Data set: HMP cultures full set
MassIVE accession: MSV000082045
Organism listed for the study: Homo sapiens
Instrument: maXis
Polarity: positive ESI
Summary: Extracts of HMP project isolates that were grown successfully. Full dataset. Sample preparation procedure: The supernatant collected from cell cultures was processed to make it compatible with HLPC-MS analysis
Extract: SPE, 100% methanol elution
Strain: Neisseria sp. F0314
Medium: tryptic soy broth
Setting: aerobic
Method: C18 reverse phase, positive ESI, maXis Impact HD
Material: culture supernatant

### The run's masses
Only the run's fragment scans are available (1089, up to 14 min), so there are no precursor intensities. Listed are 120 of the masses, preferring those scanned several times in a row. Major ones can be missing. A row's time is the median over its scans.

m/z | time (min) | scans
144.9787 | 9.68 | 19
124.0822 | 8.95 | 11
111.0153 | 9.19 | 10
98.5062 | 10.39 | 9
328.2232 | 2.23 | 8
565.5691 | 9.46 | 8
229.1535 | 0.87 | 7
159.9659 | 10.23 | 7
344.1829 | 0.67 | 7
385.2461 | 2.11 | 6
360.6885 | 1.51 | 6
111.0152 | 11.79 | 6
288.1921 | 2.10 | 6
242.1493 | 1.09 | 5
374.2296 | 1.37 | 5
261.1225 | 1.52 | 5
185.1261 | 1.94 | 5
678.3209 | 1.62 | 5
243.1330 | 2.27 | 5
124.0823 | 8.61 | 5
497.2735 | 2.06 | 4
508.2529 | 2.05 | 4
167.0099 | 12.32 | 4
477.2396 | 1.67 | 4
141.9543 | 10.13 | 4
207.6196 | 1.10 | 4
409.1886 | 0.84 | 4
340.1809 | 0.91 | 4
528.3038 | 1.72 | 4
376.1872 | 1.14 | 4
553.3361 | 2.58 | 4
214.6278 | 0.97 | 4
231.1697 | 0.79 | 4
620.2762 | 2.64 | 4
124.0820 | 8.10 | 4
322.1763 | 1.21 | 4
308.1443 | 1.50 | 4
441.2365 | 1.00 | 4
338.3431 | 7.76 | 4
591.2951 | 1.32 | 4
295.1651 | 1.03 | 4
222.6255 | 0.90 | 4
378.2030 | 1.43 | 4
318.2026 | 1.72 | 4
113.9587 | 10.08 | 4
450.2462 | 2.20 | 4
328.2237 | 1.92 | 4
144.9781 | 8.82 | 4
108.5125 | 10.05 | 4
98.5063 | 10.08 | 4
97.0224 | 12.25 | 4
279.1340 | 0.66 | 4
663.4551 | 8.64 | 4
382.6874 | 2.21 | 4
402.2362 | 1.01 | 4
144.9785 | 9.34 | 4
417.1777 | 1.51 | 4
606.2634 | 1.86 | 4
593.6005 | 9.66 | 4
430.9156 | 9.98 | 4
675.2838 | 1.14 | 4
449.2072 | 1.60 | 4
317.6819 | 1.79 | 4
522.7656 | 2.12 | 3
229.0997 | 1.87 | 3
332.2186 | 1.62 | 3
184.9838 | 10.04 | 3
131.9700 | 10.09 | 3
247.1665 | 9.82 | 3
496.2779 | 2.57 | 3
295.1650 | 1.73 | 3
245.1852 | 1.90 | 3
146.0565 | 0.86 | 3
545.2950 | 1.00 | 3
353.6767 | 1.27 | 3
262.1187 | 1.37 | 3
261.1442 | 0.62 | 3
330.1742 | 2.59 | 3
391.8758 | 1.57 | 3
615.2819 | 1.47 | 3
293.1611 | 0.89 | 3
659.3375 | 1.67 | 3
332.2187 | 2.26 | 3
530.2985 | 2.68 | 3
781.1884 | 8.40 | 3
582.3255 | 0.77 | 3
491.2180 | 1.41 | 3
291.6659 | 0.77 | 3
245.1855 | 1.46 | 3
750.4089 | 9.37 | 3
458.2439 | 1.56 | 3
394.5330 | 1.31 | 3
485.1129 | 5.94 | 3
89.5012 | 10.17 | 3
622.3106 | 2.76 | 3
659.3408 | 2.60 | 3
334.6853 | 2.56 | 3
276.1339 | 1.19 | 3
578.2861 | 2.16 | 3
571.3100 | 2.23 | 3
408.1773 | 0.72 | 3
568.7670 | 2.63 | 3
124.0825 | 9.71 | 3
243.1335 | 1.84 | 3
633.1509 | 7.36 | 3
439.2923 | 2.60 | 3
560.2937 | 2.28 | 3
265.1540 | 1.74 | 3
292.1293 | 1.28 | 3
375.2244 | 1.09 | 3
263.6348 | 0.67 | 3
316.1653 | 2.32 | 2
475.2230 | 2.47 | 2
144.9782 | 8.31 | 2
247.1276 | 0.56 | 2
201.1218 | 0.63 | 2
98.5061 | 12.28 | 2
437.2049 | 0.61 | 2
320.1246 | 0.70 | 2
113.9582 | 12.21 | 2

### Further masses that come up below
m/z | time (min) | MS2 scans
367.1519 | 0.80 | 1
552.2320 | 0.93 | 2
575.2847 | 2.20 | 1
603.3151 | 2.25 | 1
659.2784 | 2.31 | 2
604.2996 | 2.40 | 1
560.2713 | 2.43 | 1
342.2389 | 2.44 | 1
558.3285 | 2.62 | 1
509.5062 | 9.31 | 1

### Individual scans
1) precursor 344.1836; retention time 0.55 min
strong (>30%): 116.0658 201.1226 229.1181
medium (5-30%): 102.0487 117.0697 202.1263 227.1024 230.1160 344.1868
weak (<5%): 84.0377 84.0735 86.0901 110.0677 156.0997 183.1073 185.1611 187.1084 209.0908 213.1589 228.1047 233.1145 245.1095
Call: C15H26N3O6+; most likely C15H25N3O6 as [M+H]+. No structure assigned.
Fragment ions:
230.1160 C14H16NO2+
229.1181 C10H17N2O4+
227.1024 C10H15N2O4+
213.1589 C11H21N2O2+
201.1226 C9H17N2O3+

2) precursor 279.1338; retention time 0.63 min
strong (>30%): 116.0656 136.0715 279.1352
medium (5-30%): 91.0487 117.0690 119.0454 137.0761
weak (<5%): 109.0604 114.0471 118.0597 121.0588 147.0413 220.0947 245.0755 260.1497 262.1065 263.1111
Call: [M+H]+, C14H18N2O4, NC(Cc1ccc(O)cc1)C(=O)N1CCCC1C(=O)O, tyrosyl-proline [level 2].
Fragment ions:
279.1352 C14H19N2O4+ (precursor)
262.1065 C14H16NO4+ (NH3 lost)
119.0454 C3H7N2O3+
91.0487 C2H7N2O2+

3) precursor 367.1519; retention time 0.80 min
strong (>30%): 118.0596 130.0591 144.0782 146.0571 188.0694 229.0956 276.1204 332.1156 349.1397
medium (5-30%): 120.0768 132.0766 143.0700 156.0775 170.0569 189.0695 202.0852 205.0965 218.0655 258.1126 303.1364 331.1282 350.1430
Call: [M+H]+ of C17H22N2O7; probably 1-beta-D-Glucopyranosyl-L-tryptophan, NC(Cc1cn(C2OC(CO)C(O)C(O)C2O)c2ccccc12)C(=O)O or a near isomer.
Fragment ions:
349.1397 C17H21N2O6+ (H2O lost)
331.1282 C17H19N2O5+ (2 H2O lost)
276.1204 C15H18NO4+ (C2H5NO3 lost)
258.1126 C15H16NO3+
229.0956 C13H13N2O2+
218.0655 C8H12NO6+
205.0965 C11H13N2O2+
202.0852 C12H12NO2+
189.0695 C15H9+
188.0694 C11H10NO2+
170.0569 C8H10O4+•
143.0700 C7H11O3+
Possible structures for C17H22N2O7 [M+H]+ (probability):
0.19 1-beta-D-Glucopyranosyl-L-tryptophan, NC(Cc1cn(C2OC(CO)C(O)C(O)C2O)c2ccccc12)C(=O)O
0.11 Tryptophan 2-C-mannoside, NC(Cc1c(C2OC(CO)C(O)C(O)C2O)[nH]c2ccccc12)C(=O)O
0.70 something else

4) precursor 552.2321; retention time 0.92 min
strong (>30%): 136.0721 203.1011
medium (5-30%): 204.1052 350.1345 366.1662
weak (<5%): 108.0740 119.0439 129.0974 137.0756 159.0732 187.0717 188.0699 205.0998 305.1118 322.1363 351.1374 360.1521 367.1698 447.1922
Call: [M+H]+ of C24H33N5O10; a weak lead is CC(NC(=O)C(N)CC(=O)O)C(=O)NC(Cc1ccc(O)cc1)C(=O)N1CCCC1C(=O)NC(CO)C(=O)O or something close to it. Class: Polypeptides.
Fragment ions:
350.1345 C16H20N3O6+
203.1011 C8H15N2O4+
136.0721 C3H10N3O3+

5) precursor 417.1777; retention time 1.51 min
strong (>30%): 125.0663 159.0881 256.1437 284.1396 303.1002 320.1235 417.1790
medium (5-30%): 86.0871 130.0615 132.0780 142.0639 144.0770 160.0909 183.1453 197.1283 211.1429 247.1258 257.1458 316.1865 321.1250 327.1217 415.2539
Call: [M+H]+ of C20H24N4O6; probably O=C(O)CC(NC(=O)C(Cc1c[nH]c2ccccc12)NC(=O)C1CCCN1)C(=O)O or a near isomer.
Fragment ions:
417.1790 C20H25N4O6+ (precursor)
320.1235 C15H18N3O5+ (C5H7NO lost)
316.1865 C17H24N4O2+•
303.1002 C18H13N3O2+•
284.1396 C16H18N3O2+
256.1437 C15H18N3O+
211.1429 C11H19N2O2+
197.1283 C10H17N2O2+
159.0881 C5H11N4O2+
144.0770 C5H10N3O2+
142.0639 C10H8N+
130.0615 C4H8N3O2+

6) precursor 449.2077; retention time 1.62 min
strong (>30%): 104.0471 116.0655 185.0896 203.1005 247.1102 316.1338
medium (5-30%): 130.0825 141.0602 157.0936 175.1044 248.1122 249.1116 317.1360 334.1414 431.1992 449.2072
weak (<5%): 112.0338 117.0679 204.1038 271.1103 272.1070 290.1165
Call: [M+H]+ of C18H32N4O7S; a weak lead is CSCCC(NC(=O)C(NC(=O)C(N)C(C)O)C(C)O)C(=O)N1CCCC1C(=O)O or something close to it. Class: Carboxylic acids and derivatives.
Fragment ions:
449.2072 C18H33N4O7S+ (precursor)
290.1165 C11H20N3O4S+
271.1103 C12H19N2O3S+
249.1116 C14H17O4+
247.1102 C10H19N2O3S+
203.1005 C8H15N2O4+

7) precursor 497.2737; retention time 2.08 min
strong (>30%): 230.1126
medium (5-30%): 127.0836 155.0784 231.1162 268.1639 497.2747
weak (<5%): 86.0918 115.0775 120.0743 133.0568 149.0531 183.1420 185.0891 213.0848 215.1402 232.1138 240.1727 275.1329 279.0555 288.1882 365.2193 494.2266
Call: [M+H]+ of C22H36N6O7; a weak lead is CCC(C)C(NC(=O)C1CCCN1C(=O)CN)C(=O)N1CCCC1C(=O)NC(CC(N)=O)C(=O)O or something close to it. Class: Polypeptides.
Fragment ions:
497.2747 C22H37N6O7+ (precursor)
268.1639 C13H22N3O3+
230.1126 C9H16N3O4+
155.0784 C5H9N5O+•

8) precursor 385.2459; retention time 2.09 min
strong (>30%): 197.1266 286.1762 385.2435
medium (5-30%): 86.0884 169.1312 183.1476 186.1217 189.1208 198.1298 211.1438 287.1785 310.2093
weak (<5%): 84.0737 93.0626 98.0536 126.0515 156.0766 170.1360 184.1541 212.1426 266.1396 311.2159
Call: C18H33N4O5+; most likely C18H32N4O5 as [M+H]+. No structure assigned. Class: Polypeptides.
Fragment ions:
385.2435 C18H33N4O5+ (precursor)
310.2093 C16H28N3O3+ (C2H5NO2 lost)
286.1762 C13H24N3O4+ (C5H9NO lost)
211.1438 C11H19N2O2+
197.1266 C10H17N2O2+
186.1217 C8H16N3O2+
183.1476 C10H19N2O+
Possible structures for C18H32N4O5 [M+H]+ (probability):
0.07 CC(C)CC(NC(=O)C1CCCN1C(=O)C(N)C(C)C)C(=O)NCC(=O)O (in silico)
0.04 CCC(C)C(NC(=O)C1CCCN1C(=O)C(N)C(C)C)C(=O)NCC(=O)O (in silico)
0.89 something else

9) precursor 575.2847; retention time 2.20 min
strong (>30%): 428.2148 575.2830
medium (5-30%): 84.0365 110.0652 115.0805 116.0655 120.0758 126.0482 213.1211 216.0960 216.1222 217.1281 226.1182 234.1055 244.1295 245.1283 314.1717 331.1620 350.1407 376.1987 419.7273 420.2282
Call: [M+H]+ of C27H38N6O8; a weak lead is NC(=O)CCC(NC(=O)C1CCCN1C(=O)C1CCCN1C(=O)C(N)Cc1ccccc1)C(=O)NC(CO)C(=O)O or something close to it. This scan alone may not settle the call.
Fragment ions:
575.2830 C27H39N6O8+ (precursor)
420.2282 C25H30N3O3+
245.1283 C14H17N2O2+
244.1295 C10H18N3O4+
226.1182 C10H16N3O3+
217.1281 C8H17N4O3+
120.0758 C3H10N3O2+

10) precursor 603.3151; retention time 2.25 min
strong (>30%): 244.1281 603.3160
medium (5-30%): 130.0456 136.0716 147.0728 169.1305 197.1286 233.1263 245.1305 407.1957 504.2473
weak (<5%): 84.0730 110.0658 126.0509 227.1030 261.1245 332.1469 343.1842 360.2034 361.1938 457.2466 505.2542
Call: [M+H]+ of C29H42N6O8; probably CC(C)C(N)C(=O)N1CCCC1C(=O)NC(Cc1ccc(O)cc1)C(=O)N1CCCC1C(=O)NC(CCC(N)=O)C(=O)O or a near isomer.
Fragment ions:
603.3160 C29H43N6O8+ (precursor)
407.1957 C24H27N2O4+
261.1245 C14H17N2O3+
244.1281 C10H18N3O4+
197.1286 C10H17N2O2+
136.0716 C3H10N3O3+

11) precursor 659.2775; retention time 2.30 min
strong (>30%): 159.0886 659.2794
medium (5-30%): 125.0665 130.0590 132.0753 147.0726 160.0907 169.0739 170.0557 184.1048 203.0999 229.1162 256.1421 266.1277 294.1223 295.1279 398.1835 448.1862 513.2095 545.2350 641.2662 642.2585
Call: [M+H]+ of C29H38N8O10; probably NC(=O)CCC(NC(=O)C(CC(=O)O)NC(=O)C(Cc1c[nH]c2ccccc12)NC(=O)C1CCCN1C(=O)C(N)CC(N)=O)C(=O)O or a near isomer. Class: Polypeptides.
Fragment ions:
659.2794 C29H39N8O10+ (precursor)
641.2662 C29H37N8O9+ (H2O lost)
545.2350 C25H33N6O8+
294.1223 C17H16N3O2+
266.1277 C16H16N3O+
170.0557 C6H8N3O3+
169.0739 C8H11NO3+•

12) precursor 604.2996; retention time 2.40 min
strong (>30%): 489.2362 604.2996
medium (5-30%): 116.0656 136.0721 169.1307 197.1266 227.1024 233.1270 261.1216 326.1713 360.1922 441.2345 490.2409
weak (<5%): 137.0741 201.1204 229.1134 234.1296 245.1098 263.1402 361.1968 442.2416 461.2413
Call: [M+H]+ of C29H41N5O9; probably beta-casochemotide-1, CC(C)C(NC(=O)C1CCCN1C(=O)C(N)Cc1ccc(O)cc1)C(=O)NC(CCC(=O)O)C(=O)N1CCCC1C(=O)O or a near isomer. Class: Polypeptides.
Fragment ions:
604.2996 C29H42N5O9+ (precursor)
326.1713 C15H24N3O5+
261.1216 C14H17N2O3+
245.1098 C5H17N4O7+
233.1270 C13H17N2O2+
229.1134 C5H17N4O6+
227.1024 C10H15N2O4+
136.0721 C3H10N3O3+

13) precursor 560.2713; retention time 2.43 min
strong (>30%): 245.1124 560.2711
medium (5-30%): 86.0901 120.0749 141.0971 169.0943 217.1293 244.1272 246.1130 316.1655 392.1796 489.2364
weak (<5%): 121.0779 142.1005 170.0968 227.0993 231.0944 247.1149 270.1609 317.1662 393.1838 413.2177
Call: [M+H]+ of C27H37N5O8; probably CC(N)C(=O)N1CCCC1C(=O)NC(Cc1ccccc1)C(=O)N1CCCC1C(=O)NC(CCC(=O)O)C(=O)O or a near isomer.
Fragment ions:
560.2711 C27H38N5O8+ (precursor)
392.1796 C19H26N3O6+
316.1655 C17H22N3O3+
245.1124 C10H17N2O5+
244.1272 C10H18N3O4+
217.1293 C8H17N4O3+
169.0943 C6H11N5O+•

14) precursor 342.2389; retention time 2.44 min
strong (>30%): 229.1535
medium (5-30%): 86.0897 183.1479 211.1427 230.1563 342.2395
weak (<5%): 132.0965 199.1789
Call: [M+H]+ of C17H31N3O4: diprotin A, CCC(C)C(N)C(=O)N1CCCC1C(=O)NC(C(=O)O)C(C)CC, or an isomer much like it.
Fragment ions:
342.2395 C17H32N3O4+ (precursor)
229.1535 C11H21N2O3+
211.1427 C11H19N2O2+
183.1479 C10H19N2O+
Possible structures for C17H31N3O4 [M+H]+ (probability):
0.40 diprotin A, CCC(C)C(N)C(=O)N1CCCC1C(=O)NC(C(=O)O)C(C)CC
0.06 Ile-Pro-Leu, CCC(C)C(N)C(=O)N1CCCC1C(=O)NC(CC(C)C)C(=O)O
0.05 Leu-Pro-Ile, CCC(C)C(NC(=O)C1CCCN1C(=O)C(N)CC(C)C)C(=O)O
0.49 something else

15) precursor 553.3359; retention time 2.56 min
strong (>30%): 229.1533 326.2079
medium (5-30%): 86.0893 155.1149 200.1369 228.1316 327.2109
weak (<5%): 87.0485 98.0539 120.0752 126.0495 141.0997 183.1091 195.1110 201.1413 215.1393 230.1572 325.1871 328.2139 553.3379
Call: [M+H]+ of C26H44N6O7; a weak lead is CCC(C)C(NC(=O)C(N)CC(N)=O)C(=O)N1CCCC1C(=O)N1CCCC1C(=O)NC(CC(C)C)C(=O)O or something close to it. Class: Polypeptides.
Fragment ions:
553.3379 C26H45N6O7+ (precursor)
325.1871 C15H25N4O4+
229.1533 C11H21N2O3+

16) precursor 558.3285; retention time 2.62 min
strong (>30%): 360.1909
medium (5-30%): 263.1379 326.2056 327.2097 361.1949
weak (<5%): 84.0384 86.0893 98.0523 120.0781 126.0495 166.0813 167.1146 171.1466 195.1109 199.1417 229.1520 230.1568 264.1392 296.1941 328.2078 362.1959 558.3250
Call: [M+H]+ of C29H43N5O6; probably CC(C)C(N)C(=O)NC(C(=O)N1CCCC1C(=O)N1CCCC1C(=O)NC(Cc1ccccc1)C(=O)O)C(C)C or a near isomer. Class: Polypeptides.
Fragment ions:
558.3250 C29H44N5O6+ (precursor)
360.1909 C19H26N3O4+
326.2056 C16H28N3O4+
263.1379 C14H19N2O3+

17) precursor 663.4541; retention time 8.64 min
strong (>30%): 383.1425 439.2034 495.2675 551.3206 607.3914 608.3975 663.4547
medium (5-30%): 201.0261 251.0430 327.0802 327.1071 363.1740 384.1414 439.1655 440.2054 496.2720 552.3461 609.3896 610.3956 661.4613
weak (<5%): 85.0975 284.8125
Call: Tentative: Tris(2,4-di-tert-butylphenyl)phosphate (C42H63O4P, [M+H]+), CC(C)(C)c1ccc(OP(=O)(Oc2ccc(C(C)(C)C)cc2C(C)(C)C)Oc2ccc(C(C)(C)C)cc2C(C)(C)C)c(C(C)(C)C)c1, or a close isomer.
Fragment ions:
663.4547 C42H64O4P+ (precursor)
608.3975 C38H57O4P+•
607.3914 C38H56O4P+ (C4H8 lost)
495.2675 C30H40O4P+
439.2034 C26H32O4P+
383.1425 C22H24O4P+

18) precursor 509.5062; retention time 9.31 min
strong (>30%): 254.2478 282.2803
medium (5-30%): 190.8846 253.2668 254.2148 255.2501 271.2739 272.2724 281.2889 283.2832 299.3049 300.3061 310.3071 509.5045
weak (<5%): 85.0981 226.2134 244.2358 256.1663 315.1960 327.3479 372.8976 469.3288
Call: [M+H]+ of C32H64N2O2; a weak lead is N-[2-(tetradecanoylamino)ethyl]hexadecanamide, CCCCCCCCCCCCCCCC(=O)NCCNC(=O)CCCCCCCCCCCCC or something close to it. This scan alone may not settle the call.
Fragment ions:
509.5045 C32H65N2O2+ (precursor)
310.3071 C20H40NO+
299.3049 C18H39N2O+
282.2803 C18H36NO+
271.2739 C16H35N2O+
254.2478 C16H32NO+

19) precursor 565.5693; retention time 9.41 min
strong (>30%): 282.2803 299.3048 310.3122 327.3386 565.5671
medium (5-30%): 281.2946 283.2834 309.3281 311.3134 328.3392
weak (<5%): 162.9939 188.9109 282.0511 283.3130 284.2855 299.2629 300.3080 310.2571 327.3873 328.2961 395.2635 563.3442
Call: [M+H]+ of C36H72N2O2; probably N-[2-(hexadecanoylamino)ethyl]octadecanamide, CCCCCCCCCCCCCCCCCC(=O)NCCNC(=O)CCCCCCCCCCCCCCC or a near isomer. Class: Fatty Acyls. This scan alone may not settle the call.
Fragment ions:
565.5671 C36H73N2O2+ (precursor)
327.3386 C20H43N2O+
299.3048 C18H39N2O+
282.2803 C18H36NO+
281.2946 C18H37N2+

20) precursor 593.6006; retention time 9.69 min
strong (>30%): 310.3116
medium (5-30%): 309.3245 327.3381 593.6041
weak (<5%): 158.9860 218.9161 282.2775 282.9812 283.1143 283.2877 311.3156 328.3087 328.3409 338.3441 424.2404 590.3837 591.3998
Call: [M+H]+ of C38H76N2O2; probably CCCCCCCCCCCCCCCCCC(=O)NCCNC(=O)CCCCCCCCCCCCCCCCC or a near isomer.
Fragment ions:
327.3381 C20H43N2O+
310.3116 C20H40NO+
309.3245 C20H41N2+

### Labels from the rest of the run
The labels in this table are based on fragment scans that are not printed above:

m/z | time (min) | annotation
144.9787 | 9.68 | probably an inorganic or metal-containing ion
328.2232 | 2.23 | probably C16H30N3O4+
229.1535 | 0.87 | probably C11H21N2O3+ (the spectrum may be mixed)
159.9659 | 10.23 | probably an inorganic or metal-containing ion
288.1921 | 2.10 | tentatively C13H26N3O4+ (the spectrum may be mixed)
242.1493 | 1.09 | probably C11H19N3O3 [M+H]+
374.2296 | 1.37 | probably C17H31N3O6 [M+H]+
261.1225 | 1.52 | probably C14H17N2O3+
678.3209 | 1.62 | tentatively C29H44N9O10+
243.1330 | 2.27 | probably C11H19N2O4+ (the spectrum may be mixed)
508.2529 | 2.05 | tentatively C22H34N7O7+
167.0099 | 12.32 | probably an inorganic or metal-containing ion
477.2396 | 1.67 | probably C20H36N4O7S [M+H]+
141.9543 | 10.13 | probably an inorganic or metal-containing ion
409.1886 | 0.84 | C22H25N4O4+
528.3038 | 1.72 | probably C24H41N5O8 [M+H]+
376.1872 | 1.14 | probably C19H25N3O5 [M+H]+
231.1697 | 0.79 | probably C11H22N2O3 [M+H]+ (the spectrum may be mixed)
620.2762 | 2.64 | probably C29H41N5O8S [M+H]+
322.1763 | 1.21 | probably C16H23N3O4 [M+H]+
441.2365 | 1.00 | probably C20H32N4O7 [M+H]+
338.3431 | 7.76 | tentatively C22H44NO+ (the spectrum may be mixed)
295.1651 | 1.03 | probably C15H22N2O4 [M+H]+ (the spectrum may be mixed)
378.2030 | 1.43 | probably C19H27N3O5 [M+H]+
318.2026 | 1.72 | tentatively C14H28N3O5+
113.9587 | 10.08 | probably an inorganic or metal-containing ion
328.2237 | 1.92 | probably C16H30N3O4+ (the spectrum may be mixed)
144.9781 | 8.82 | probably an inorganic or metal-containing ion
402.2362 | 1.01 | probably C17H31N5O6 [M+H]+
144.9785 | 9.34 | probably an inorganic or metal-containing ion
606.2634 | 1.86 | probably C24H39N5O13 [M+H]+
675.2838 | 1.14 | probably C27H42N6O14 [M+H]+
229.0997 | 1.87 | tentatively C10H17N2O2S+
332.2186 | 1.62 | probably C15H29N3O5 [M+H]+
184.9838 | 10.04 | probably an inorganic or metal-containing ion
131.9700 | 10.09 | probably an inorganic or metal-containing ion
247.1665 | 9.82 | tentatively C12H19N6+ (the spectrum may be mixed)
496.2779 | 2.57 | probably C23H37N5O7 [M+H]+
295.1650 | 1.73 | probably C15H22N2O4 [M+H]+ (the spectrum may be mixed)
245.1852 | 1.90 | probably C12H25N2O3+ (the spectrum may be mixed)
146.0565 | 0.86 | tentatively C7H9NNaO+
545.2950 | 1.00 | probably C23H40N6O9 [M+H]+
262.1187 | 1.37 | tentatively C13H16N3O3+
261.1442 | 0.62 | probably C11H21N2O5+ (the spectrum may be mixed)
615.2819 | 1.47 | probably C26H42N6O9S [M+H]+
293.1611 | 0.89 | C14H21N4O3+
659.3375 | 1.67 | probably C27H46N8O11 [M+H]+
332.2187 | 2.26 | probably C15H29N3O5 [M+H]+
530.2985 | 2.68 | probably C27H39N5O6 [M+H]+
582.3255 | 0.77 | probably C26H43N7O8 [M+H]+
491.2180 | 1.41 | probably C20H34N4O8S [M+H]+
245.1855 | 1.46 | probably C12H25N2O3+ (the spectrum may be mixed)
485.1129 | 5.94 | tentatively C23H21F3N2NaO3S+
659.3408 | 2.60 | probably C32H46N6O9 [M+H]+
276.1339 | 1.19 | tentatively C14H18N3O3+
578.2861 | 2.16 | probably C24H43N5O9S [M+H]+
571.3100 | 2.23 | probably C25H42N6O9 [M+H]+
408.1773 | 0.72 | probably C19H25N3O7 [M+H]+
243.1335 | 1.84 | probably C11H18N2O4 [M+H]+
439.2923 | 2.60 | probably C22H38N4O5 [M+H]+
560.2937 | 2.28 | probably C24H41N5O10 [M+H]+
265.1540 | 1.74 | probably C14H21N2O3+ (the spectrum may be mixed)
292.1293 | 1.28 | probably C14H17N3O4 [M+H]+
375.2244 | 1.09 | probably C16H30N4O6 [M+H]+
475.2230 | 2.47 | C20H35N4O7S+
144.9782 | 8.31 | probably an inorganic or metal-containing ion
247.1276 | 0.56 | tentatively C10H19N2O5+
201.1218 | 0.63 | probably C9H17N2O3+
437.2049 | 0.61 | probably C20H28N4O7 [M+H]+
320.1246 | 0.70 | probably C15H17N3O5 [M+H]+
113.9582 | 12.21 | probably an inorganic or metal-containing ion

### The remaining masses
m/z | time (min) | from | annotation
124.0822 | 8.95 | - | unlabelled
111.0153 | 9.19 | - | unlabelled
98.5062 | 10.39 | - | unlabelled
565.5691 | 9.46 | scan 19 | likely N-[2-(hexadecanoylamino)ethyl]octadecanamide or an isomer, C36H72N2O2 [M+H]+, usually a lab contaminant
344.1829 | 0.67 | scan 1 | probably C15H25N3O6 [M+H]+
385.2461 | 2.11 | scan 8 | probably C18H32N4O5 [M+H]+
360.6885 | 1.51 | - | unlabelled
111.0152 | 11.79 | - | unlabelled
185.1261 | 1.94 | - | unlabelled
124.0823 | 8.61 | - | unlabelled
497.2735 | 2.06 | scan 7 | tentatively CCC(C)C(NC(=O)C1CCCN1C(=O)CN)C(=O)N1CCCC1C(=O)NC(CC(N)=O)C(=O)O or an isomer, C22H36N6O7 [M+H]+
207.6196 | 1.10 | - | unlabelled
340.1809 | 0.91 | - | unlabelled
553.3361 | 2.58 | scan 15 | tentatively CCC(C)C(NC(=O)C(N)CC(N)=O)C(=O)N1CCCC1C(=O)N1CCCC1C(=O)NC(CC(C)C)C(=O)O or an isomer, C26H44N6O7 [M+H]+
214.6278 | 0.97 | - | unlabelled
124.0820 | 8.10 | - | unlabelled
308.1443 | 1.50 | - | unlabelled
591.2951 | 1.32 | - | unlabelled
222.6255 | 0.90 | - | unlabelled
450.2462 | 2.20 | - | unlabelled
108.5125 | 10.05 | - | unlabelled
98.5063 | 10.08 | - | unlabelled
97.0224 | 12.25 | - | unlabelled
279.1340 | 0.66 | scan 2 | putatively tyrosyl-proline, C14H18N2O4 [M+H]+
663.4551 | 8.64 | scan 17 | tentatively Tris(2,4-di-tert-butylphenyl)phosphate or an isomer, C42H63O4P [M+H]+, usually a lab contaminant
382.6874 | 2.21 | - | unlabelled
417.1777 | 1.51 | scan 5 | likely O=C(O)CC(NC(=O)C(Cc1c[nH]c2ccccc12)NC(=O)C1CCCN1)C(=O)O or an isomer, C20H24N4O6 [M+H]+
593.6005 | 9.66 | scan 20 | likely CCCCCCCCCCCCCCCCCC(=O)NCCNC(=O)CCCCCCCCCCCCCCCCC or an isomer, C38H76N2O2 [M+H]+, usually a lab contaminant
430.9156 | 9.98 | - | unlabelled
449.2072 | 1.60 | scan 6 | tentatively CSCCC(NC(=O)C(NC(=O)C(N)C(C)O)C(C)O)C(=O)N1CCCC1C(=O)O or an isomer, C18H32N4O7S [M+H]+
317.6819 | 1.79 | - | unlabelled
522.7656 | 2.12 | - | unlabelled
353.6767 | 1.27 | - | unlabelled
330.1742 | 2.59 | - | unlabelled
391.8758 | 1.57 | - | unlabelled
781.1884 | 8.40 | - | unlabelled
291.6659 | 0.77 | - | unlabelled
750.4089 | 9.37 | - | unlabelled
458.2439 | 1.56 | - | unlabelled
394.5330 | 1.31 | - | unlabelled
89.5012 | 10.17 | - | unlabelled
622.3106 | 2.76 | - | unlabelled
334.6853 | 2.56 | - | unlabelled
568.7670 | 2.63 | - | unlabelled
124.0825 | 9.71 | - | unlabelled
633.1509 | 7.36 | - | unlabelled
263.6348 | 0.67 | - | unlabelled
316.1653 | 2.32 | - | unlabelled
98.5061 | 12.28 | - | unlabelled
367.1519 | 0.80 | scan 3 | likely 1-beta-D-Glucopyranosyl-L-tryptophan or an isomer, C17H22N2O7 [M+H]+
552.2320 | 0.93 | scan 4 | tentatively CC(NC(=O)C(N)CC(=O)O)C(=O)NC(Cc1ccc(O)cc1)C(=O)N1CCCC1C(=O)NC(CO)C(=O)O or an isomer, C24H33N5O10 [M+H]+
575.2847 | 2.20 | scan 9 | tentatively NC(=O)CCC(NC(=O)C1CCCN1C(=O)C1CCCN1C(=O)C(N)Cc1ccccc1)C(=O)NC(CO)C(=O)O or an isomer, C27H38N6O8 [M+H]+
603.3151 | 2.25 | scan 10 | likely CC(C)C(N)C(=O)N1CCCC1C(=O)NC(Cc1ccc(O)cc1)C(=O)N1CCCC1C(=O)NC(CCC(N)=O)C(=O)O or an isomer, C29H42N6O8 [M+H]+
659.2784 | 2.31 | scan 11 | likely NC(=O)CCC(NC(=O)C(CC(=O)O)NC(=O)C(Cc1c[nH]c2ccccc12)NC(=O)C1CCCN1C(=O)C(N)CC(N)=O)C(=O)O or an isomer, C29H38N8O10 [M+H]+
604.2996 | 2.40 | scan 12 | likely beta-casochemotide-1 or an isomer, C29H41N5O9 [M+H]+
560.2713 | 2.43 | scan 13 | likely CC(N)C(=O)N1CCCC1C(=O)NC(Cc1ccccc1)C(=O)N1CCCC1C(=O)NC(CCC(=O)O)C(=O)O or an isomer, C27H37N5O8 [M+H]+
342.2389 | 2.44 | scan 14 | diprotin A or an isomer, C17H31N3O4 [M+H]+
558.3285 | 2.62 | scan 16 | likely CC(C)C(N)C(=O)NC(C(=O)N1CCCC1C(=O)N1CCCC1C(=O)NC(Cc1ccccc1)C(=O)O)C(C)C or an isomer, C29H43N5O6 [M+H]+
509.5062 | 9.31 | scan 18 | tentatively N-[2-(tetradecanoylamino)ethyl]hexadecanamide or an isomer, C32H64N2O2 [M+H]+, usually a lab contaminant

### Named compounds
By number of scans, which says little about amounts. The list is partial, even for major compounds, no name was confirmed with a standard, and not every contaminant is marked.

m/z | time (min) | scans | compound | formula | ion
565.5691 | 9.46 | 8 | likely N-[2-(hexadecanoylamino)ethyl]octadecanamide or an isomer, usually a lab contaminant | C36H72N2O2 | [M+H]+
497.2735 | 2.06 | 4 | tentatively CCC(C)C(NC(=O)C1CCCN1C(=O)CN)C(=O)N1CCCC1C(=O)NC(CC(N)=O)C(=O)O or an isomer | C22H36N6O7 | [M+H]+
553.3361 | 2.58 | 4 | tentatively CCC(C)C(NC(=O)C(N)CC(N)=O)C(=O)N1CCCC1C(=O)N1CCCC1C(=O)NC(CC(C)C)C(=O)O or an isomer | C26H44N6O7 | [M+H]+
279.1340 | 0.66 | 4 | putatively tyrosyl-proline | C14H18N2O4 | [M+H]+
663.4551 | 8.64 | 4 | tentatively Tris(2,4-di-tert-butylphenyl)phosphate or an isomer, usually a lab contaminant | C42H63O4P | [M+H]+
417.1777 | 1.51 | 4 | likely O=C(O)CC(NC(=O)C(Cc1c[nH]c2ccccc12)NC(=O)C1CCCN1)C(=O)O or an isomer | C20H24N4O6 | [M+H]+
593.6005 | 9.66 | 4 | likely CCCCCCCCCCCCCCCCCC(=O)NCCNC(=O)CCCCCCCCCCCCCCCCC or an isomer, usually a lab contaminant | C38H76N2O2 | [M+H]+
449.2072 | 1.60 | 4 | tentatively CSCCC(NC(=O)C(NC(=O)C(N)C(C)O)C(C)O)C(=O)N1CCCC1C(=O)O or an isomer | C18H32N4O7S | [M+H]+
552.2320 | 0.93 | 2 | tentatively CC(NC(=O)C(N)CC(=O)O)C(=O)NC(Cc1ccc(O)cc1)C(=O)N1CCCC1C(=O)NC(CO)C(=O)O or an isomer | C24H33N5O10 | [M+H]+
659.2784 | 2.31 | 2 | likely NC(=O)CCC(NC(=O)C(CC(=O)O)NC(=O)C(Cc1c[nH]c2ccccc12)NC(=O)C1CCCN1C(=O)C(N)CC(N)=O)C(=O)O or an isomer | C29H38N8O10 | [M+H]+
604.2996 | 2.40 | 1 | likely beta-casochemotide-1 or an isomer | C29H41N5O9 | [M+H]+
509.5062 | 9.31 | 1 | tentatively N-[2-(tetradecanoylamino)ethyl]hexadecanamide or an isomer, usually a lab contaminant | C32H64N2O2 | [M+H]+
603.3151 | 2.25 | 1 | likely CC(C)C(N)C(=O)N1CCCC1C(=O)NC(Cc1ccc(O)cc1)C(=O)N1CCCC1C(=O)NC(CCC(N)=O)C(=O)O or an isomer | C29H42N6O8 | [M+H]+
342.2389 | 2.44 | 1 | diprotin A or an isomer | C17H31N3O4 | [M+H]+
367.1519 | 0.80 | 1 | likely 1-beta-D-Glucopyranosyl-L-tryptophan or an isomer | C17H22N2O7 | [M+H]+
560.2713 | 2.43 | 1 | likely CC(N)C(=O)N1CCCC1C(=O)NC(Cc1ccccc1)C(=O)N1CCCC1C(=O)NC(CCC(=O)O)C(=O)O or an isomer | C27H37N5O8 | [M+H]+
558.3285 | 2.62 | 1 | likely CC(C)C(N)C(=O)NC(C(=O)N1CCCC1C(=O)N1CCCC1C(=O)NC(Cc1ccccc1)C(=O)O)C(C)C or an isomer | C29H43N5O6 | [M+H]+
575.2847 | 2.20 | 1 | tentatively NC(=O)CCC(NC(=O)C1CCCN1C(=O)C1CCCN1C(=O)C(N)Cc1ccccc1)C(=O)NC(CO)C(=O)O or an isomer | C27H38N6O8 | [M+H]+